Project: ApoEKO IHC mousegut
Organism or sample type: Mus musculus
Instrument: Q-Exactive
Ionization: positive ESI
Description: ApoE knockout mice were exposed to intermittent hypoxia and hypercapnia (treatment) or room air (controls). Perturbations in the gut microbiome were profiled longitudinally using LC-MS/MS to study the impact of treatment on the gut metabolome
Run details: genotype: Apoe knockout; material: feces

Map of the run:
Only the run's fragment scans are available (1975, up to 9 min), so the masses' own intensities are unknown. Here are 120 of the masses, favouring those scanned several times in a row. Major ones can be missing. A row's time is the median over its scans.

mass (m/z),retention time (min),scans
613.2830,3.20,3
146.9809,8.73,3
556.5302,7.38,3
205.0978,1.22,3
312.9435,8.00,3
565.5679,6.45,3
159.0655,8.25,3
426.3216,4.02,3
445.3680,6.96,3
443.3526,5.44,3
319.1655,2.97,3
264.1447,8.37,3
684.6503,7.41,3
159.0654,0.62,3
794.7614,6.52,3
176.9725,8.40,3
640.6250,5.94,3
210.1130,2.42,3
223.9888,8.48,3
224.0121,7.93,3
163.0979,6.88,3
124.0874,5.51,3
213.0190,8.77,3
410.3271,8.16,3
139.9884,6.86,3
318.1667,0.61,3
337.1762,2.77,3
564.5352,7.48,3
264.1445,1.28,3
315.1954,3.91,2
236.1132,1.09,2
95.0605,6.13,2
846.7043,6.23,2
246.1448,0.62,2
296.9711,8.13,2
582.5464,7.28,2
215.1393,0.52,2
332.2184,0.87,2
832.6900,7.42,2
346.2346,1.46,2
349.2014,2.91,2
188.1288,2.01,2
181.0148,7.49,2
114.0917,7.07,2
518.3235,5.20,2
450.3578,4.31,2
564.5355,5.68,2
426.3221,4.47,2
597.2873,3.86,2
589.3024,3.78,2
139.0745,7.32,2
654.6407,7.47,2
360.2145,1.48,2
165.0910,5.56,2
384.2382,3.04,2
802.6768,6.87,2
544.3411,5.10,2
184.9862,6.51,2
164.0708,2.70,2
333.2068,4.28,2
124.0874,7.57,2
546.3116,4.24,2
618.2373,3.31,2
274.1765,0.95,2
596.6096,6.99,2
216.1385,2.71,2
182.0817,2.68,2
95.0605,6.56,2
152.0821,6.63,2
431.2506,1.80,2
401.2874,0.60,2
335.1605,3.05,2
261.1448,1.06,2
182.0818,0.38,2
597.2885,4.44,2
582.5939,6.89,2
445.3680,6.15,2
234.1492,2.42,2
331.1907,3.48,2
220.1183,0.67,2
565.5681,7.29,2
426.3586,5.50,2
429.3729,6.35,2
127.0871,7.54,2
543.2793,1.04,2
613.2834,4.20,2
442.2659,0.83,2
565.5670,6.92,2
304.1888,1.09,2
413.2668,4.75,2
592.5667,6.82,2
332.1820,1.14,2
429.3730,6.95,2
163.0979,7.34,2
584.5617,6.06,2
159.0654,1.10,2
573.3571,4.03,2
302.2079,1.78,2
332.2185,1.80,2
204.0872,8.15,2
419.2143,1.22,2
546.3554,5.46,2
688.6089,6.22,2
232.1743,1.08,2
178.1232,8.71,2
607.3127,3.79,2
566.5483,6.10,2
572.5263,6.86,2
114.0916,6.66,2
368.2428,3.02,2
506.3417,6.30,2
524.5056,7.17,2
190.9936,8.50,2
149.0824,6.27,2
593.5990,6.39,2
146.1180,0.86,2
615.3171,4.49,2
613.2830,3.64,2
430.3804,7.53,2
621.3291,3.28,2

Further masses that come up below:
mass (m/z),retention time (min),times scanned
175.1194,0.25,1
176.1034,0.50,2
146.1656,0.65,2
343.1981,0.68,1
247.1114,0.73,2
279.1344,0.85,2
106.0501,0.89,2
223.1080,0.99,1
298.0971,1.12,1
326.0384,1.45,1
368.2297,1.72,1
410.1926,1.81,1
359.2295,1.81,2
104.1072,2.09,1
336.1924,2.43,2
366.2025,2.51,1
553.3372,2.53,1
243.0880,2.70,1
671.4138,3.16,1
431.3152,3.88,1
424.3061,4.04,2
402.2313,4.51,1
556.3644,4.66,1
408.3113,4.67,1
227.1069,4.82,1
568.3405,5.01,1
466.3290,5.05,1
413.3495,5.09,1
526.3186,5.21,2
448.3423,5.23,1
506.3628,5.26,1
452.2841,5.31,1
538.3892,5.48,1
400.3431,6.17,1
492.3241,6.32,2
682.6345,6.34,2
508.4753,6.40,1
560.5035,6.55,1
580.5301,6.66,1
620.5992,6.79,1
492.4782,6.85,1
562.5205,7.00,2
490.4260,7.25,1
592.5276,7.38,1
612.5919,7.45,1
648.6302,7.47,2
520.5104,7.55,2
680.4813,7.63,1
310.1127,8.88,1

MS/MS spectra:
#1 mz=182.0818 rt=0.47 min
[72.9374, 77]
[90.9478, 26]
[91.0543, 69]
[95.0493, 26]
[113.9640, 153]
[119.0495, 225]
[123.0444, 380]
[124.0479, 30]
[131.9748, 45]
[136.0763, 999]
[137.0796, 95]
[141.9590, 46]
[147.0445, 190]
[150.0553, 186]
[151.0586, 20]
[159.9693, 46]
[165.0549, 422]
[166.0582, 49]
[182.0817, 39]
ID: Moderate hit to Tyrosine, NC(Cc1ccc(O)cc1)C(=O)O; C9H11NO3 as [M+H]+. The formula is firmer than the structure.
Peak assignments: 182.0817 C9H12NO3+ (precursor); 165.0549 C9H9O3+ (NH3 lost); 147.0445 C9H7O2+ (H2O + NH3 lost); 136.0763 C8H10NO+ (CH2O2 lost); 123.0444 C7H7O2+ (C2H5NO lost); 119.0495 C8H7O+ (CH5NO2 lost); 95.0493 C6H7O+ (C3H5NO2 lost); 91.0543 C7H7+ (C2H5NO3 lost)

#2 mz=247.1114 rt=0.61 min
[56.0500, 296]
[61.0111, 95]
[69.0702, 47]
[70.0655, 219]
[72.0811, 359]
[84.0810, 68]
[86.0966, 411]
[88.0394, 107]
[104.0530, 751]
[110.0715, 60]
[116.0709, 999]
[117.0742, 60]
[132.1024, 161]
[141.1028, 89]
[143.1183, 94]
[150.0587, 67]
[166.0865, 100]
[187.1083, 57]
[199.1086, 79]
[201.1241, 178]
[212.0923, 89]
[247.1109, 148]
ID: Likely Methionylproline, CSCCC(N)C(=O)N1CCCC1C(=O)O or a close isomer (C10H18N2O3S, [M+H]+).
Peak assignments: 247.1109 C10H19N2O3S+ (precursor); 201.1241 C9H17N2O3+ (CH2S lost); 199.1086 C9H15N2O3+ (CH4S lost); 187.1083 C8H15N2O3+ (C2H4S lost); 166.0865 C9H12NO2+; 150.0587 C5H12NO2S+ (C5H7NO lost); 143.1183 C7H15N2O+; 141.1028 C7H13N2O+; 132.1024 C6H14NO2+; 116.0709 C5H10NO2+; 104.0530 C4H10NS+; 88.0394 C3H6NO2+; 86.0966 C5H12N+; 84.0810 C5H10N+; 72.0811 C4H10N+; 70.0655 C4H8N+; 69.0702 C5H9+; 61.0111 C2H5S+; 56.0500 C3H6N+

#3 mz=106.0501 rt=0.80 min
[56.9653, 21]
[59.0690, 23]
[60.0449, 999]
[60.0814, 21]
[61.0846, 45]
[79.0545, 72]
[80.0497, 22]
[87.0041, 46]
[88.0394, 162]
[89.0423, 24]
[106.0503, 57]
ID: Likely SERINE, NC(CO)C(=O)O (C3H7NO3, [M+H]+). Likely class: Carboxylic acids and derivatives.
Peak assignments: 106.0503 C3H8NO3+ (precursor); 88.0394 C3H6NO2+ (H2O lost); 60.0449 C2H6NO+ (CH2O2 lost)
Structure candidates for C3H7NO3 [M+H]+, most likely first: SERINE, NC(CO)C(=O)O: 0.85; none of these: 0.15

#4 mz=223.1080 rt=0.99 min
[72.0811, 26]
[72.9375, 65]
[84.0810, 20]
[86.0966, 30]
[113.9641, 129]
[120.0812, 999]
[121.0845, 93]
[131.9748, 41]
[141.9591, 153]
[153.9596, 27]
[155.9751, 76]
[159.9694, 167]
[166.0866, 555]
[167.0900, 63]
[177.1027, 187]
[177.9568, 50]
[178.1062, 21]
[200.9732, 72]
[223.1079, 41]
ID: Likely Glycyl-phenylalanine, NCC(=O)NC(Cc1ccccc1)C(=O)O or a close isomer (C11H14N2O3, [M+H]+).
Peak assignments: 223.1079 C11H15N2O3+ (precursor); 177.1027 C10H13N2O+ (CH2O2 lost); 166.0866 C9H12NO2+ (C2H3NO lost); 120.0812 C8H10N+

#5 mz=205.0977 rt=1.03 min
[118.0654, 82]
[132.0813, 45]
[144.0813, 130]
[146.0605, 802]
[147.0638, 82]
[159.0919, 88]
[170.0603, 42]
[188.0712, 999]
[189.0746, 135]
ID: [M+H]+, C11H12N2O2, NC(Cc1c[nH]c2ccccc12)C(=O)O, Tryptophan [level 2] Could also be O=C(O)CNCc1c[nH]c2ccccc12.
Peak assignments: 188.0712 C11H10NO2+ (NH3 lost); 170.0603 C11H8NO+ (H2O + NH3 lost); 159.0919 C10H11N2+ (CH2O2 lost); 146.0605 C9H8NO+ (C2H5NO lost); 144.0813 C10H10N+ (CH3NO2 lost); 132.0813 C9H10N+ (C2H3NO2 lost); 118.0654 C8H8N+ (C3H5NO2 lost)

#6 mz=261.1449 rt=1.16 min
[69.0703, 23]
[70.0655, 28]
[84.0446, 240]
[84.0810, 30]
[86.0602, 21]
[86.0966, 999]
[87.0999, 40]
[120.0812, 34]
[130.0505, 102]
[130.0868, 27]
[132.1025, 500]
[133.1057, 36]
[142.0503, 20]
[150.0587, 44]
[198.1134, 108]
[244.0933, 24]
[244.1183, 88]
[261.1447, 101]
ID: [M+H]+ of gamma-Glutamylleucine (C11H20N2O5); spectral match. CC(C)CC(N=C(O)CCC(N)C(=O)O)C(=O)O Isomers are not excluded.
Peak assignments: 261.1447 C11H21N2O5+ (precursor); 244.1183 C11H18NO5+ (NH3 lost); 198.1134 C10H16NO3+ (CH5NO2 lost); 142.0503 C6H8NO3+; 132.1025 C6H14NO2+; 130.0505 C5H8NO3+; 86.0966 C5H12N+; 86.0602 C4H8NO+; 84.0446 C4H6NO+

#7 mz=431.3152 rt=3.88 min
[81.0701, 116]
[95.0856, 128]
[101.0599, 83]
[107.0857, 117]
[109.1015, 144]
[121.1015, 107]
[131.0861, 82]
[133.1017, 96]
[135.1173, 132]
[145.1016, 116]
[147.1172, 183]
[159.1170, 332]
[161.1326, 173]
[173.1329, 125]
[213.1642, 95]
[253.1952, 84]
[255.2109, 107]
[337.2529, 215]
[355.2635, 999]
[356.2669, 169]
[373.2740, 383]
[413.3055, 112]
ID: Tentatively CC(CCC(=O)OCCCO)C1CCC2C3C(O)C(O)C4CC(O)CCC4(C)C3CCC12C or a related isomer (C27H46O6, [M+H-2H2O]+).
Peak assignments: 413.3055 C27H41O3+ (H2O lost); 373.2740 C24H37O3+ (C3H6O lost); 355.2635 C24H35O2+ (C3H8O2 lost); 337.2529 C24H33O+; 255.2109 C19H27+; 253.1952 C19H25+; 213.1642 C16H21+; 173.1329 C13H17+; 161.1326 C12H17+; 159.1170 C12H15+; 147.1172 C11H15+; 145.1016 C11H13+; 135.1173 C10H15+; 133.1017 C10H13+; 131.0861 C10H11+; 121.1015 C9H13+; 109.1015 C8H13+; 107.0857 C8H11+; 101.0599 C5H9O2+; 95.0856 C7H11+; 81.0701 C6H9+
Structure candidates for C27H46O6 [M+H-2H2O]+, most likely first: CC(CCC(=O)OCCCO)C1CCC2C3C(O)C(O)C4CC(O)CCC4(C)C3CCC12C: 0.13; none of these: 0.87

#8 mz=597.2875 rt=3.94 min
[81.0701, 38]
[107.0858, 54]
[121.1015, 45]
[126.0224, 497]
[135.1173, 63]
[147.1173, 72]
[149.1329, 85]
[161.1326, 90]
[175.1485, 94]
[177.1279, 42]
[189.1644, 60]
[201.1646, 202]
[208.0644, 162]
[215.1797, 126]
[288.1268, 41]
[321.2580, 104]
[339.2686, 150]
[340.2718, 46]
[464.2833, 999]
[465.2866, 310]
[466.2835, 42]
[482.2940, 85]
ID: [M+NH4]+ of C26H45NO9S2: Taurochenodeoxycholic acid 3-sulfate, CC(CCC(=O)NCCS(=O)(=O)O)C1CCC2C3C(O)CC4CC(OS(=O)(=O)O)CCC4(C)C3CCC12C, or an isomer much like it.
Peak assignments: 466.2835 C22H44NO7S+; 339.2686 C24H35O+; 288.1268 C13H22NO4S+; 215.1797 C16H23+; 208.0644 C7H14NO4S+; 201.1646 C15H21+; 189.1644 C14H21+; 177.1279 C12H17O+; 175.1485 C13H19+; 161.1326 C12H17+; 149.1329 C11H17+; 147.1173 C11H15+; 135.1173 C10H15+; 126.0224 C2H8NO3S+; 121.1015 C9H13+; 107.0858 C8H11+
Structure candidates for C26H45NO9S2 [M+NH4]+, most likely first: Taurochenodeoxycholic acid 3-sulfate, CC(CCC(=O)NCCS(=O)(=O)O)C1CCC2C3C(O)CC4CC(OS(=O)(=O)O)CCC4(C)C3CCC12C: 0.38; Taurochenodeoxycholic acid 7-sulfate, CC(CCC(=O)NCCS(=O)(=O)O)C1CCC2C3C(OS(=O)(=O)O)CC4CC(O)CCC4(C)C3CCC12C: 0.12; taurodeoxycholic acid 3-sulfate, CC(CCC(=O)NCCS(=O)(=O)O)C1CCC2C3CCC4CC(OS(=O)(=O)O)CCC4(C)C3CC(O)C12C: 0.09; none of these: 0.41

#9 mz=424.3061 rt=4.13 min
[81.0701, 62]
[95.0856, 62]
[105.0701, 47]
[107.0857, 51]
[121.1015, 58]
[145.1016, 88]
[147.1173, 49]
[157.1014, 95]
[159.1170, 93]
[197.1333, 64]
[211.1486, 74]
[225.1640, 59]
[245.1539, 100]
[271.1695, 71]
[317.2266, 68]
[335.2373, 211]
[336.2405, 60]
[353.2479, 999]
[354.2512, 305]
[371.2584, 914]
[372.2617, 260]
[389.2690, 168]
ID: Likely 3-Dehydrocholic acid, CC(CCC(=O)O)C1CCC2C3C(O)CC4CC(=O)CCC4(C)C3CC(O)C12C or a close isomer (C24H38O5, [M+NH4]+). Likely class: Steroids and steroid derivatives.
Peak assignments: 389.2690 C24H37O4+ (H2O + NH3 lost); 371.2584 C24H35O3+ (2 H2O + NH3 lost); 353.2479 C24H33O2+; 335.2373 C24H31O+; 225.1640 C17H21+; 211.1486 C16H19+; 197.1333 C15H17+; 159.1170 C12H15+; 157.1014 C12H13+; 147.1173 C11H15+; 145.1016 C11H13+; 121.1015 C9H13+; 107.0857 C8H11+; 105.0701 C8H9+; 95.0856 C7H11+; 81.0701 C6H9+
Structure candidates for C24H38O5 [M+NH4]+, most likely first: 3-Dehydrocholic acid, CC(CCC(=O)O)C1CCC2C3C(O)CC4CC(=O)CCC4(C)C3CC(O)C12C: 0.38; none of these: 0.62

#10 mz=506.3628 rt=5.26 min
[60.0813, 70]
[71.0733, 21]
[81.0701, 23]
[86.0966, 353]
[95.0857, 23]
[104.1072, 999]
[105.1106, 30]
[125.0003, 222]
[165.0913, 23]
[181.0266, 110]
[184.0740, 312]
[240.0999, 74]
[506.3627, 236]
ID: Lipid LPC O-18:2 (C26H52NO6P, [M+H]+); chains and positions are not fixed.
Peak assignments: 506.3627 C26H53NO6P+ (precursor); 240.0999 C8H19NO5P+; 184.0740 C5H15NO4P+; 181.0266 C5H10O5P+; 125.0003 C2H6O4P+; 104.1072 C5H14NO+; 86.0966 C5H12N+; 60.0813 C3H10N+

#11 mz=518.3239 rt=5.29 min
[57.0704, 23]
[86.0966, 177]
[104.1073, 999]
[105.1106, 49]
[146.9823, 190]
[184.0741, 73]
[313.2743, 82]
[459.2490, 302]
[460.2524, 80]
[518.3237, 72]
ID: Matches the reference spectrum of LPC 16:0: C24H50NO7P, ion [M+Na]+.
Peak assignments: 518.3237 C24H50NNaO7P+ (precursor); 459.2490 C21H41NaO7P+ (C3H9N lost); 313.2743 C19H37O3+; 146.9823 C2H5NaO4P+; 104.1073 C5H14NO+; 86.0966 C5H12N+; 57.0704 C4H9+

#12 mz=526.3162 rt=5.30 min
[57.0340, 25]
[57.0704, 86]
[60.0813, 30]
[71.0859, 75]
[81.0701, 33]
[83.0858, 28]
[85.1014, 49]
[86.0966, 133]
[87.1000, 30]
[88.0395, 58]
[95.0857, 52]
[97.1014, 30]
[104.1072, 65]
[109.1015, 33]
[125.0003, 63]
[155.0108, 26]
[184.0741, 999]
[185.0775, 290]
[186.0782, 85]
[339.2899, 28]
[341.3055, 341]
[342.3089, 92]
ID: A weak lead: LPS 18:0, C24H48NO9P, [M+H]+.
Peak assignments: 341.3055 C21H41O3+; 184.0741 C5H15NO4P+; 125.0003 C2H6O4P+; 104.1072 C5H14NO+; 95.0857 C7H11+; 88.0395 C3H6NO2+; 86.0966 C5H12N+; 85.1014 C6H13+; 71.0859 C5H11+; 57.0704 C4H9+

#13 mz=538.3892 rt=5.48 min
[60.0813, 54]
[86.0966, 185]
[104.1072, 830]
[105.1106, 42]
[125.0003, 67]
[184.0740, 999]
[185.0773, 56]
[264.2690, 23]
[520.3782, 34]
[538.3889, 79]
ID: Lipid: LPC 19:0 (C27H56NO7P, [M+H]+). Branching and the place of the chain on the backbone are not determined.
Peak assignments: 538.3889 C27H57NO7P+ (precursor); 184.0740 C5H15NO4P+; 125.0003 C2H6O4P+; 104.1072 C5H14NO+; 86.0966 C5H12N+; 60.0813 C3H10N+

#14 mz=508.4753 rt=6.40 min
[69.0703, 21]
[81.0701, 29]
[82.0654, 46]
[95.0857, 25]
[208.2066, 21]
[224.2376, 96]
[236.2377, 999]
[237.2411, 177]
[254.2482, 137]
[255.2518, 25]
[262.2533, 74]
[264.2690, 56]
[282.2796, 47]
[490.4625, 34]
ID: A weak lead: Cer 32:2;O2, C32H61NO3, [M+H]+.
Peak assignments: 282.2796 C18H36NO+; 264.2690 C18H34N+; 262.2533 C18H32N+; 254.2482 C16H32NO+; 236.2377 C16H30N+; 224.2376 C15H30N+; 82.0654 C5H8N+

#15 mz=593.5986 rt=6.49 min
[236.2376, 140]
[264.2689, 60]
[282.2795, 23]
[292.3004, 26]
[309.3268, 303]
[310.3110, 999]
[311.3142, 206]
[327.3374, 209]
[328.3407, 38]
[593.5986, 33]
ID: Likely CCCCCCCCCCCCCCCCCC(=O)NCCNC(=O)CCCCCCCCCCCCCCCCC or a close isomer (C38H76N2O2, [M+H]+). Likely class: Fatty Acyls.
Peak assignments: 593.5986 C38H77N2O2+ (precursor); 327.3374 C20H43N2O+; 310.3110 C20H40NO+; 309.3268 C20H41N2+; 264.2689 C18H34N+; 236.2376 C16H30N+

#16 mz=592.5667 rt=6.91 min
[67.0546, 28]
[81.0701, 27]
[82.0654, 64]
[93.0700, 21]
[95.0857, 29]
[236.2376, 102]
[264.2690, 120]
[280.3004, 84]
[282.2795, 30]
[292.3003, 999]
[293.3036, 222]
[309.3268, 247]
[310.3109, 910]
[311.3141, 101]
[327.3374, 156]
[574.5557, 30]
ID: Level 3: C38H73NO3 | [M+H]+ | Cer 20:1;O2/18:1 or isomer.
Peak assignments: 574.5557 C38H72NO2+ (H2O lost); 310.3109 C20H40NO+; 292.3003 C20H38N+; 282.2795 C18H36NO+; 280.3004 C19H38N+; 264.2690 C18H34N+; 95.0857 C7H11+; 93.0700 C7H9+

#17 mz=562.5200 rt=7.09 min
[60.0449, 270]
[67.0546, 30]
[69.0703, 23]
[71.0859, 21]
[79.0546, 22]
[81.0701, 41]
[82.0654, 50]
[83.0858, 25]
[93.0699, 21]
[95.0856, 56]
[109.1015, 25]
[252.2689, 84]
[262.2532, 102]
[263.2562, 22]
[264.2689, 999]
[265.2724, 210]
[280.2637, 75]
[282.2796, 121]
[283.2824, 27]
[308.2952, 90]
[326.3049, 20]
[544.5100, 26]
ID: The fragments point to ceramide: Cer 18:1;O2/18:2, C36H67NO3, [M+H]+.
Peak assignments: 308.2952 C20H38NO+; 282.2796 C18H36NO+; 280.2637 C18H34NO+; 264.2689 C18H34N+; 262.2532 C18H32N+; 252.2689 C17H34N+; 95.0856 C7H11+; 82.0654 C5H8N+; 81.0701 C6H9+; 60.0449 C2H6NO+

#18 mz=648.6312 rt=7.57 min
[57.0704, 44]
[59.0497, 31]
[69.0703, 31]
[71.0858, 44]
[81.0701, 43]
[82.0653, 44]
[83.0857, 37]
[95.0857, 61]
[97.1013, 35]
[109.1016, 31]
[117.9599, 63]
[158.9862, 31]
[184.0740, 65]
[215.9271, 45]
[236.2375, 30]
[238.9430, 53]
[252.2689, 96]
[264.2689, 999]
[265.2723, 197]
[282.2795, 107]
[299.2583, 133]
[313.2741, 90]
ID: [M+H]+ of Cer 18:1;O2/24:1, C42H81NO3 (rule-based lipid annotation).
Peak assignments: 313.2741 C19H37O3+; 299.2583 C18H35O3+; 282.2795 C18H36NO+; 264.2689 C18H34N+; 252.2689 C17H34N+; 95.0857 C7H11+; 82.0653 C5H8N+; 81.0701 C6H9+; 71.0858 C5H11+; 57.0704 C4H9+

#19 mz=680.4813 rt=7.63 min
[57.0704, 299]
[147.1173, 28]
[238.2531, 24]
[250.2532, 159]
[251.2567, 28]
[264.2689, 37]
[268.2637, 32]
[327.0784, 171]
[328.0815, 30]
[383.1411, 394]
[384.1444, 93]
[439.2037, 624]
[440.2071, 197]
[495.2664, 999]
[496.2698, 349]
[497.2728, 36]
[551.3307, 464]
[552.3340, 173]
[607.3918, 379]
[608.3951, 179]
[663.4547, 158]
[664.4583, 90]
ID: Likely Tris(2,4-di-tert-butylphenyl)phosphate, CC(C)(C)c1ccc(OP(=O)(Oc2ccc(C(C)(C)C)cc2C(C)(C)C)Oc2ccc(C(C)(C)C)cc2C(C)(C)C)c(C(C)(C)C)c1 (C42H63O4P, [M+NH4]+).
Peak assignments: 663.4547 C42H64O4P+ (NH3 lost); 607.3918 C38H56O4P+ (C4H11N lost); 551.3307 C34H48O4P+; 495.2664 C30H40O4P+; 439.2037 C26H32O4P+; 383.1411 C22H24O4P+; 327.0784 C18H16O4P+; 250.2532 C17H32N+; 57.0704 C4H9+
Structure candidates for C42H63O4P [M+NH4]+, most likely first: Tris(2,4-di-tert-butylphenyl)phosphate, CC(C)(C)c1ccc(OP(=O)(Oc2ccc(C(C)(C)C)cc2C(C)(C)C)Oc2ccc(C(C)(C)C)cc2C(C)(C)C)c(C(C)(C)C)c1: 0.75; none of these: 0.25

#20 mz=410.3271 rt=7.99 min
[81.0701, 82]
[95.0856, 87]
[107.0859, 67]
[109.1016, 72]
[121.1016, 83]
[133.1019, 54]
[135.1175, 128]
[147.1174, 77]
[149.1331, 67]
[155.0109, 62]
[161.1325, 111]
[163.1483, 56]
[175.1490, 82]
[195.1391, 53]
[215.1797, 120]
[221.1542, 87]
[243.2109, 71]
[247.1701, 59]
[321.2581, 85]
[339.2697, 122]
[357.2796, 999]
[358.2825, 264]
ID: Neutral formula C24H40O4 ([M+NH4]+); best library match Deoxycholic acid, SMILES CC(CCC(=O)O)C1CCC2C3CCC4CC(O)CCC4(C)C3CC(O)C12C. Could also be ChenoDeoxyCholic acid (CC(CCC(=O)O)C1CCC2C3C(O)CC4CC(O)CCC4(C)C3CCC12C).
Peak assignments: 357.2796 C24H37O2+ (2 H2O + NH3 lost); 339.2697 C24H35O+; 321.2581 C24H33+; 221.1542 C14H21O2+; 215.1797 C16H23+; 195.1391 C12H19O2+; 175.1490 C13H19+; 163.1483 C12H19+; 161.1325 C12H17+; 149.1331 C11H17+; 147.1174 C11H15+; 135.1175 C10H15+; 133.1019 C10H13+; 121.1016 C9H13+; 109.1016 C8H13+; 107.0859 C8H11+; 95.0856 C7H11+; 81.0701 C6H9+

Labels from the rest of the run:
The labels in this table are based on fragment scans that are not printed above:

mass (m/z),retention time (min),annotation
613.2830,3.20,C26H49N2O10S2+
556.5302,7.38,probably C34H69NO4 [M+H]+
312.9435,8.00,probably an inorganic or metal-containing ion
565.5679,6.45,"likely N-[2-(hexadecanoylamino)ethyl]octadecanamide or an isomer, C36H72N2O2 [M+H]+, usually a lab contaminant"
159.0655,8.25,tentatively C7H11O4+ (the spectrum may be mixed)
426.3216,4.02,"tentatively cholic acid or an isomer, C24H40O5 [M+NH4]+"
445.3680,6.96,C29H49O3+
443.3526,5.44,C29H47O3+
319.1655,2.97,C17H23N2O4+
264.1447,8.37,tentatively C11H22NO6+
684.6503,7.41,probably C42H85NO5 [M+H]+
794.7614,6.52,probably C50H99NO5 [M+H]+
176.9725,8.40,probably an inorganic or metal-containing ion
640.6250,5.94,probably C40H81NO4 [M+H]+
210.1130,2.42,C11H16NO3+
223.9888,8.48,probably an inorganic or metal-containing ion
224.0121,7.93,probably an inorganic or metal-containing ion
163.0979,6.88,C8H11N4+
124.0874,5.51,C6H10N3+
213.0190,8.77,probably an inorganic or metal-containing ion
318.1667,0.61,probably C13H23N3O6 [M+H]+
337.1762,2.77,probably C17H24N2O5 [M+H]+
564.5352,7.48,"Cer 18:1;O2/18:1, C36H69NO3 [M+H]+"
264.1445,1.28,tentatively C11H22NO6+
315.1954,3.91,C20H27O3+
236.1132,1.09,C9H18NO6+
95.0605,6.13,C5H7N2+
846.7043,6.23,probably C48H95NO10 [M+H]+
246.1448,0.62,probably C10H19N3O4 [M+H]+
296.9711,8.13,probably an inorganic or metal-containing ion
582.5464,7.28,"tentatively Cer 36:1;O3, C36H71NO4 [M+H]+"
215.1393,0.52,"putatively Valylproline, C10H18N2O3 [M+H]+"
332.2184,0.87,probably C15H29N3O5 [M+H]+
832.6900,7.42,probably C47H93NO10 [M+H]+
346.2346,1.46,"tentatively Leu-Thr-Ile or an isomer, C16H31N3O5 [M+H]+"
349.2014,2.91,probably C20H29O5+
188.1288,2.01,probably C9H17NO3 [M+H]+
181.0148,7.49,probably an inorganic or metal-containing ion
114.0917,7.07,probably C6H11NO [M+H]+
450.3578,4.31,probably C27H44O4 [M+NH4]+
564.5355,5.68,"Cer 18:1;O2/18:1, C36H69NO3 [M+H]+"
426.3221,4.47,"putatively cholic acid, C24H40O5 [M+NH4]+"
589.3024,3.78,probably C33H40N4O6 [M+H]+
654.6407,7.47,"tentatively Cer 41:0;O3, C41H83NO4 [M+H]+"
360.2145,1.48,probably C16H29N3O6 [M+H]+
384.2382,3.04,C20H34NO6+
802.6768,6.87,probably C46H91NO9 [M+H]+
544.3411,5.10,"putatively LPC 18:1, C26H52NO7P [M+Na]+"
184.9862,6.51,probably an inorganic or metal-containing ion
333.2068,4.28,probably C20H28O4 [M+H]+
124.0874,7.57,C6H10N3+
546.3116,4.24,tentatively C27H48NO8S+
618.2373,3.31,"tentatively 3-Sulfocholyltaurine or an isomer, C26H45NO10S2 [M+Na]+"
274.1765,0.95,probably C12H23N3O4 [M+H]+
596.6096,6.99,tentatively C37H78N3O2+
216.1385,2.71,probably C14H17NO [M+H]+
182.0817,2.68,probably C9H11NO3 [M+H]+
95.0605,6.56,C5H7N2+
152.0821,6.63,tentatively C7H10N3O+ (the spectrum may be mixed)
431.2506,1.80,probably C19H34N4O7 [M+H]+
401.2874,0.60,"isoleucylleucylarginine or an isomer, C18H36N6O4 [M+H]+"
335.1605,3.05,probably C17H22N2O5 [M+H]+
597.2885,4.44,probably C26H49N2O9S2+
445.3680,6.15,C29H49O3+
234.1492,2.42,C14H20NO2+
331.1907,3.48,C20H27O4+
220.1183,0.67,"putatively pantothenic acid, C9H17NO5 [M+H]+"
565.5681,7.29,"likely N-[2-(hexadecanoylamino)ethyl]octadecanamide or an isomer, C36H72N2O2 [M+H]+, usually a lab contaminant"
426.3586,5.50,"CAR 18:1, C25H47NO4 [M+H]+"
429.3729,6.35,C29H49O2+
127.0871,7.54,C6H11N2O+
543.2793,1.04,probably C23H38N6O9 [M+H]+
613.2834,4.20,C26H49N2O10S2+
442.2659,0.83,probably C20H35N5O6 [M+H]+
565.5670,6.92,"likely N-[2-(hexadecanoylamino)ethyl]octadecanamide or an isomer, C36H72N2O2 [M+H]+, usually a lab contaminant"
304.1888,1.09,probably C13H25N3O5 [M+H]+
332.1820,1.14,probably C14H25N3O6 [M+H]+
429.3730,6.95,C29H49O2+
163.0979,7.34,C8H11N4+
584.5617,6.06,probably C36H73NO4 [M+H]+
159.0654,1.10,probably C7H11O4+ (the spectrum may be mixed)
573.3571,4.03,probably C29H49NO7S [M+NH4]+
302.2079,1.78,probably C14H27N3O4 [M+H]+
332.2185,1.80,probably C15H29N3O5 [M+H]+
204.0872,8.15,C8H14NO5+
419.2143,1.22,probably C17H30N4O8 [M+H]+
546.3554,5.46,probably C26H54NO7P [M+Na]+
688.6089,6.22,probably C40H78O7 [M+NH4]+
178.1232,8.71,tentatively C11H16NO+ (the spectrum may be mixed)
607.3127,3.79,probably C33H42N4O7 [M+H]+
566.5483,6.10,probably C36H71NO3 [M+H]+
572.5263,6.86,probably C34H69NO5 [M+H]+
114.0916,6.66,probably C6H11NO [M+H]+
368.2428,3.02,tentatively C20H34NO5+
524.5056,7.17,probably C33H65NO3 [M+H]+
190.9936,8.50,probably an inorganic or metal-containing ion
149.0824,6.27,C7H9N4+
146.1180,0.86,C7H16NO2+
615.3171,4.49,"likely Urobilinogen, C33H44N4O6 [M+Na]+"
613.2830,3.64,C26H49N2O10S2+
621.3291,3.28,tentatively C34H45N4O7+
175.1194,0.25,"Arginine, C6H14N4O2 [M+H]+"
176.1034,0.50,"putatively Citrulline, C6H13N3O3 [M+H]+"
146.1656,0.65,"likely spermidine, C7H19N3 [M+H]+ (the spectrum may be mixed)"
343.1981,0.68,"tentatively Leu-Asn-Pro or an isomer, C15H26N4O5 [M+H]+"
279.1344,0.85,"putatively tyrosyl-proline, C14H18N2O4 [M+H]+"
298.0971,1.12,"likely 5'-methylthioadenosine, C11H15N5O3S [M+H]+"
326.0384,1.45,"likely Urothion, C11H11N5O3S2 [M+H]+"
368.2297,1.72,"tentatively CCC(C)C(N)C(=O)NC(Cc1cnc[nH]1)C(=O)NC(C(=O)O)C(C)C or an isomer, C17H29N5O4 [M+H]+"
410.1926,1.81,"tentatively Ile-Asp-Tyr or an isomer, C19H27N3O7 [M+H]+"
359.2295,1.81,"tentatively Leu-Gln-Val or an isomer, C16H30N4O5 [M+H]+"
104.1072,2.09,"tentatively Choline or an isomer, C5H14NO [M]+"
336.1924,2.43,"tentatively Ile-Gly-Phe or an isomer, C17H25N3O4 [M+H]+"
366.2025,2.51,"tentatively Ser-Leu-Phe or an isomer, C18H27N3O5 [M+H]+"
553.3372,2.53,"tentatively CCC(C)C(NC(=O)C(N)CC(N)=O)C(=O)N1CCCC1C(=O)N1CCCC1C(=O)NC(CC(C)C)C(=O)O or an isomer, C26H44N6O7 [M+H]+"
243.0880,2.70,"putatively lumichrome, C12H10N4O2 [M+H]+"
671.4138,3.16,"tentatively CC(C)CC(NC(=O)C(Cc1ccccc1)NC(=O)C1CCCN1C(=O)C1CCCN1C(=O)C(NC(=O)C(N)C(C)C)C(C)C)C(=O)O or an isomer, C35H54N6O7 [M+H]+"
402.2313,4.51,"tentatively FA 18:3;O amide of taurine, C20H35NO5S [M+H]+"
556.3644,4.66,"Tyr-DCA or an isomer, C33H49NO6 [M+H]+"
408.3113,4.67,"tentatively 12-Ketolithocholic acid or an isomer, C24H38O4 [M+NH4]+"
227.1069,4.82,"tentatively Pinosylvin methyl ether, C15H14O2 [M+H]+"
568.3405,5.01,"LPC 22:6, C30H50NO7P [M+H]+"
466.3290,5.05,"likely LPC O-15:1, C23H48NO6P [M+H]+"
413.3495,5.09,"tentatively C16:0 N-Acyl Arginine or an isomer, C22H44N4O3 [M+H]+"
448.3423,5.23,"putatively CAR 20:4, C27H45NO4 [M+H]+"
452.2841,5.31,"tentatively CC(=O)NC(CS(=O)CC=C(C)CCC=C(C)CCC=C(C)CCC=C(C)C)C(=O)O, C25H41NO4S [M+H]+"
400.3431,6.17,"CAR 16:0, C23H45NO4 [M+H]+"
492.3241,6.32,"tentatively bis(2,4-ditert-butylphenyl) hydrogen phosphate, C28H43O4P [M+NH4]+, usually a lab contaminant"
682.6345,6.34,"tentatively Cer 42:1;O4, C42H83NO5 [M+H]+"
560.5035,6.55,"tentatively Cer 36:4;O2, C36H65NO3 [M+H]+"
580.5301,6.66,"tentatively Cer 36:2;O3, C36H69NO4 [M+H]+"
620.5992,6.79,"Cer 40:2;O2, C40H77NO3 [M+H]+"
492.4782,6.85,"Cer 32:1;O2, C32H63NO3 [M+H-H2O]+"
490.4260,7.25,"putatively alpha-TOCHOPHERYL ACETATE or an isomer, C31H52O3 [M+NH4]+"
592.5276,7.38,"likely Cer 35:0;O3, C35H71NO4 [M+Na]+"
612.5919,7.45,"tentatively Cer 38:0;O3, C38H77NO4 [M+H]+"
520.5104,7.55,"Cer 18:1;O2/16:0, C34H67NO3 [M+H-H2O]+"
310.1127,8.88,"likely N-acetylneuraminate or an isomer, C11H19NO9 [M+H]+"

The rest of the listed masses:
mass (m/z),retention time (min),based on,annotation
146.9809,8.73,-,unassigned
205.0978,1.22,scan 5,"putatively Tryptophan or an isomer, C11H12N2O2 [M+H]+"
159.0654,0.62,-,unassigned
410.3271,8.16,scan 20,"putatively Deoxycholic acid or an isomer, C24H40O4 [M+NH4]+"
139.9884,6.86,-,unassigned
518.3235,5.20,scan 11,"putatively LPC 16:0, C24H50NO7P [M+Na]+"
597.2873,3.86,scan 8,"Taurochenodeoxycholic acid 3-sulfate or an isomer, C26H45NO9S2 [M+NH4]+"
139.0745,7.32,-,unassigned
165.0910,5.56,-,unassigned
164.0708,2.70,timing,probably [M+H-H2O]+ of the molecule that gives 182.0817 (C9H11NO3)
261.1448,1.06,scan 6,"putatively gamma-Glutamylleucine or an isomer, C11H20N2O5 [M+H]+"
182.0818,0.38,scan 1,"tentatively Tyrosine or an isomer, C9H11NO3 [M+H]+"
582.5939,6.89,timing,"probably [M+NH4]+ of the molecule that gives 565.5670 (likely N-[2-(hexadecanoylamino)ethyl]octadecanamide or an isomer), usually a lab contaminant"
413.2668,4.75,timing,probably [M+Na]+ of the molecule that gives 408.3113 (tentatively 12-Ketolithocholic acid or an isomer)
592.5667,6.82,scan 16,"tentatively Cer 20:1;O2/18:1 or an isomer, C38H73NO3 [M+H]+"
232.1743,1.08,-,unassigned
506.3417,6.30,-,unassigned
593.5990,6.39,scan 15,"likely CCCCCCCCCCCCCCCCCC(=O)NCCNC(=O)CCCCCCCCCCCCCCCCC or an isomer, C38H76N2O2 [M+H]+, usually a lab contaminant"
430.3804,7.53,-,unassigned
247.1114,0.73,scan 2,"likely Methionylproline or an isomer, C10H18N2O3S [M+H]+"
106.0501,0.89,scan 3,"likely SERINE, C3H7NO3 [M+H]+"
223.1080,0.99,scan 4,"likely Glycyl-phenylalanine or an isomer, C11H14N2O3 [M+H]+"
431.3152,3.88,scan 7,"tentatively CC(CCC(=O)OCCCO)C1CCC2C3C(O)C(O)C4CC(O)CCC4(C)C3CCC12C or an isomer, C27H46O6 [M+H-2H2O]+"
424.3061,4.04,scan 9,"likely 3-Dehydrocholic acid or an isomer, C24H38O5 [M+NH4]+"
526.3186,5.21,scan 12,"tentatively LPS 18:0, C24H48NO9P [M+H]+"
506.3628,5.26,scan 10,"LPC O-18:2, C26H52NO6P [M+H]+"
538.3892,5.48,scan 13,"LPC 19:0, C27H56NO7P [M+H]+"
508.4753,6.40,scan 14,"tentatively Cer 32:2;O2, C32H61NO3 [M+H]+"
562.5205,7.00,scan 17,"Cer 18:1;O2/18:2, C36H67NO3 [M+H]+"
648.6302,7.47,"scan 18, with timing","Cer 18:1;O2/24:1, C42H81NO3 [M+H]+, though it may just be [M+H-2H2O]+ of the molecule that gives 684.6503 (C42H85NO5)"
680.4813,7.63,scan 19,"likely Tris(2,4-di-tert-butylphenyl)phosphate, C42H63O4P [M+NH4]+, usually a lab contaminant"

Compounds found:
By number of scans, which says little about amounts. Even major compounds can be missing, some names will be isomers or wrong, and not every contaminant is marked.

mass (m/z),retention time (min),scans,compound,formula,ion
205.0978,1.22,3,putatively Tryptophan or an isomer,C11H12N2O2,[M+H]+
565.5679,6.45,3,"likely N-[2-(hexadecanoylamino)ethyl]octadecanamide or an isomer, usually a lab contaminant",C36H72N2O2,[M+H]+
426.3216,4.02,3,tentatively cholic acid or an isomer,C24H40O5,[M+NH4]+
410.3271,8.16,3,putatively Deoxycholic acid or an isomer,C24H40O4,[M+NH4]+
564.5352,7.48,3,Cer 18:1;O2/18:1,C36H69NO3,[M+H]+
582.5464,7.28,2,tentatively Cer 36:1;O3,C36H71NO4,[M+H]+
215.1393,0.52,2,putatively Valylproline,C10H18N2O3,[M+H]+
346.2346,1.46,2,tentatively Leu-Thr-Ile or an isomer,C16H31N3O5,[M+H]+
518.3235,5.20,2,putatively LPC 16:0,C24H50NO7P,[M+Na]+
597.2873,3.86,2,Taurochenodeoxycholic acid 3-sulfate or an isomer,C26H45NO9S2,[M+NH4]+
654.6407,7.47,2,tentatively Cer 41:0;O3,C41H83NO4,[M+H]+
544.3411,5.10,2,putatively LPC 18:1,C26H52NO7P,[M+Na]+
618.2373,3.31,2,tentatively 3-Sulfocholyltaurine or an isomer,C26H45NO10S2,[M+Na]+
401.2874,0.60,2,isoleucylleucylarginine or an isomer,C18H36N6O4,[M+H]+
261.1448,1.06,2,putatively gamma-Glutamylleucine or an isomer,C11H20N2O5,[M+H]+
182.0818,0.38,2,tentatively Tyrosine or an isomer,C9H11NO3,[M+H]+
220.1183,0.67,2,putatively pantothenic acid,C9H17NO5,[M+H]+
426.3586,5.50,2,CAR 18:1,C25H47NO4,[M+H]+
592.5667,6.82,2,tentatively Cer 20:1;O2/18:1 or an isomer,C38H73NO3,[M+H]+
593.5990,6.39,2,"likely CCCCCCCCCCCCCCCCCC(=O)NCCNC(=O)CCCCCCCCCCCCCCCCC or an isomer, usually a lab contaminant",C38H76N2O2,[M+H]+
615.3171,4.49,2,likely Urobilinogen,C33H44N4O6,[M+Na]+
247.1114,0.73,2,likely Methionylproline or an isomer,C10H18N2O3S,[M+H]+
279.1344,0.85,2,putatively tyrosyl-proline,C14H18N2O4,[M+H]+
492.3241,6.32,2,"tentatively bis(2,4-ditert-butylphenyl) hydrogen phosphate, usually a lab contaminant",C28H43O4P,[M+NH4]+
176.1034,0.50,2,putatively Citrulline,C6H13N3O3,[M+H]+
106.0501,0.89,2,likely SERINE,C3H7NO3,[M+H]+
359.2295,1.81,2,tentatively Leu-Gln-Val or an isomer,C16H30N4O5,[M+H]+
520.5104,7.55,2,Cer 18:1;O2/16:0,C34H67NO3,[M+H-H2O]+
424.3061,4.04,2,likely 3-Dehydrocholic acid or an isomer,C24H38O5,[M+NH4]+
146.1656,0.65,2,likely spermidine (the spectrum may be mixed),C7H19N3,[M+H]+
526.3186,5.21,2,tentatively LPS 18:0,C24H48NO9P,[M+H]+
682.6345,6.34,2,tentatively Cer 42:1;O4,C42H83NO5,[M+H]+
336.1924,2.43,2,tentatively Ile-Gly-Phe or an isomer,C17H25N3O4,[M+H]+
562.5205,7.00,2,Cer 18:1;O2/18:2,C36H67NO3,[M+H]+
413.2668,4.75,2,tentatively 12-Ketolithocholic acid or an isomer,C24H38O4,probably [M+Na]+
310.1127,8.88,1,likely N-acetylneuraminate or an isomer,C11H19NO9,[M+H]+
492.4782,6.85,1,Cer 32:1;O2,C32H63NO3,[M+H-H2O]+
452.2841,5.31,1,tentatively CC(=O)NC(CS(=O)CC=C(C)CCC=C(C)CCC=C(C)CCC=C(C)C)C(=O)O,C25H41NO4S,[M+H]+
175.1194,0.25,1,Arginine,C6H14N4O2,[M+H]+
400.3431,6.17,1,CAR 16:0,C23H45NO4,[M+H]+
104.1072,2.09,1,tentatively Choline or an isomer,C5H14NO,[M]+
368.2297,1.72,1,tentatively CCC(C)C(N)C(=O)NC(Cc1cnc[nH]1)C(=O)NC(C(=O)O)C(C)C or an isomer,C17H29N5O4,[M+H]+
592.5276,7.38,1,likely Cer 35:0;O3,C35H71NO4,[M+Na]+
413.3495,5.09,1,tentatively C16:0 N-Acyl Arginine or an isomer,C22H44N4O3,[M+H]+
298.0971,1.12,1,likely 5'-methylthioadenosine,C11H15N5O3S,[M+H]+
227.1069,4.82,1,tentatively Pinosylvin methyl ether,C15H14O2,[M+H]+
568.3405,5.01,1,LPC 22:6,C30H50NO7P,[M+H]+
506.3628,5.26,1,LPC O-18:2,C26H52NO6P,[M+H]+
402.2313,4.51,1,tentatively FA 18:3;O amide of taurine,C20H35NO5S,[M+H]+
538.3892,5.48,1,LPC 19:0,C27H56NO7P,[M+H]+
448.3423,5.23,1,putatively CAR 20:4,C27H45NO4,[M+H]+
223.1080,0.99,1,likely Glycyl-phenylalanine or an isomer,C11H14N2O3,[M+H]+
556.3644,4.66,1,Tyr-DCA or an isomer,C33H49NO6,[M+H]+
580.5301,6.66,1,tentatively Cer 36:2;O3,C36H69NO4,[M+H]+
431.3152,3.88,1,tentatively CC(CCC(=O)OCCCO)C1CCC2C3C(O)C(O)C4CC(O)CCC4(C)C3CCC12C or an isomer,C27H46O6,[M+H-2H2O]+
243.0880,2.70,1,putatively lumichrome,C12H10N4O2,[M+H]+
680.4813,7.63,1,"likely Tris(2,4-di-tert-butylphenyl)phosphate, usually a lab contaminant",C42H63O4P,[M+NH4]+
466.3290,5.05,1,likely LPC O-15:1,C23H48NO6P,[M+H]+
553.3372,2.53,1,tentatively CCC(C)C(NC(=O)C(N)CC(N)=O)C(=O)N1CCCC1C(=O)N1CCCC1C(=O)NC(CC(C)C)C(=O)O or an isomer,C26H44N6O7,[M+H]+
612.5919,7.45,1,tentatively Cer 38:0;O3,C38H77NO4,[M+H]+
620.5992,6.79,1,Cer 40:2;O2,C40H77NO3,[M+H]+
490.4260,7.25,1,putatively alpha-TOCHOPHERYL ACETATE or an isomer,C31H52O3,[M+NH4]+
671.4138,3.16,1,tentatively CC(C)CC(NC(=O)C(Cc1ccccc1)NC(=O)C1CCCN1C(=O)C1CCCN1C(=O)C(NC(=O)C(N)C(C)C)C(C)C)C(=O)O or an isomer,C35H54N6O7,[M+H]+
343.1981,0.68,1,tentatively Leu-Asn-Pro or an isomer,C15H26N4O5,[M+H]+
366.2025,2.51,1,tentatively Ser-Leu-Phe or an isomer,C18H27N3O5,[M+H]+
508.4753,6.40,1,tentatively Cer 32:2;O2,C32H61NO3,[M+H]+
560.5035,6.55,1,tentatively Cer 36:4;O2,C36H65NO3,[M+H]+
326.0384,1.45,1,likely Urothion,C11H11N5O3S2,[M+H]+
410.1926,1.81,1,tentatively Ile-Asp-Tyr or an isomer,C19H27N3O7,[M+H]+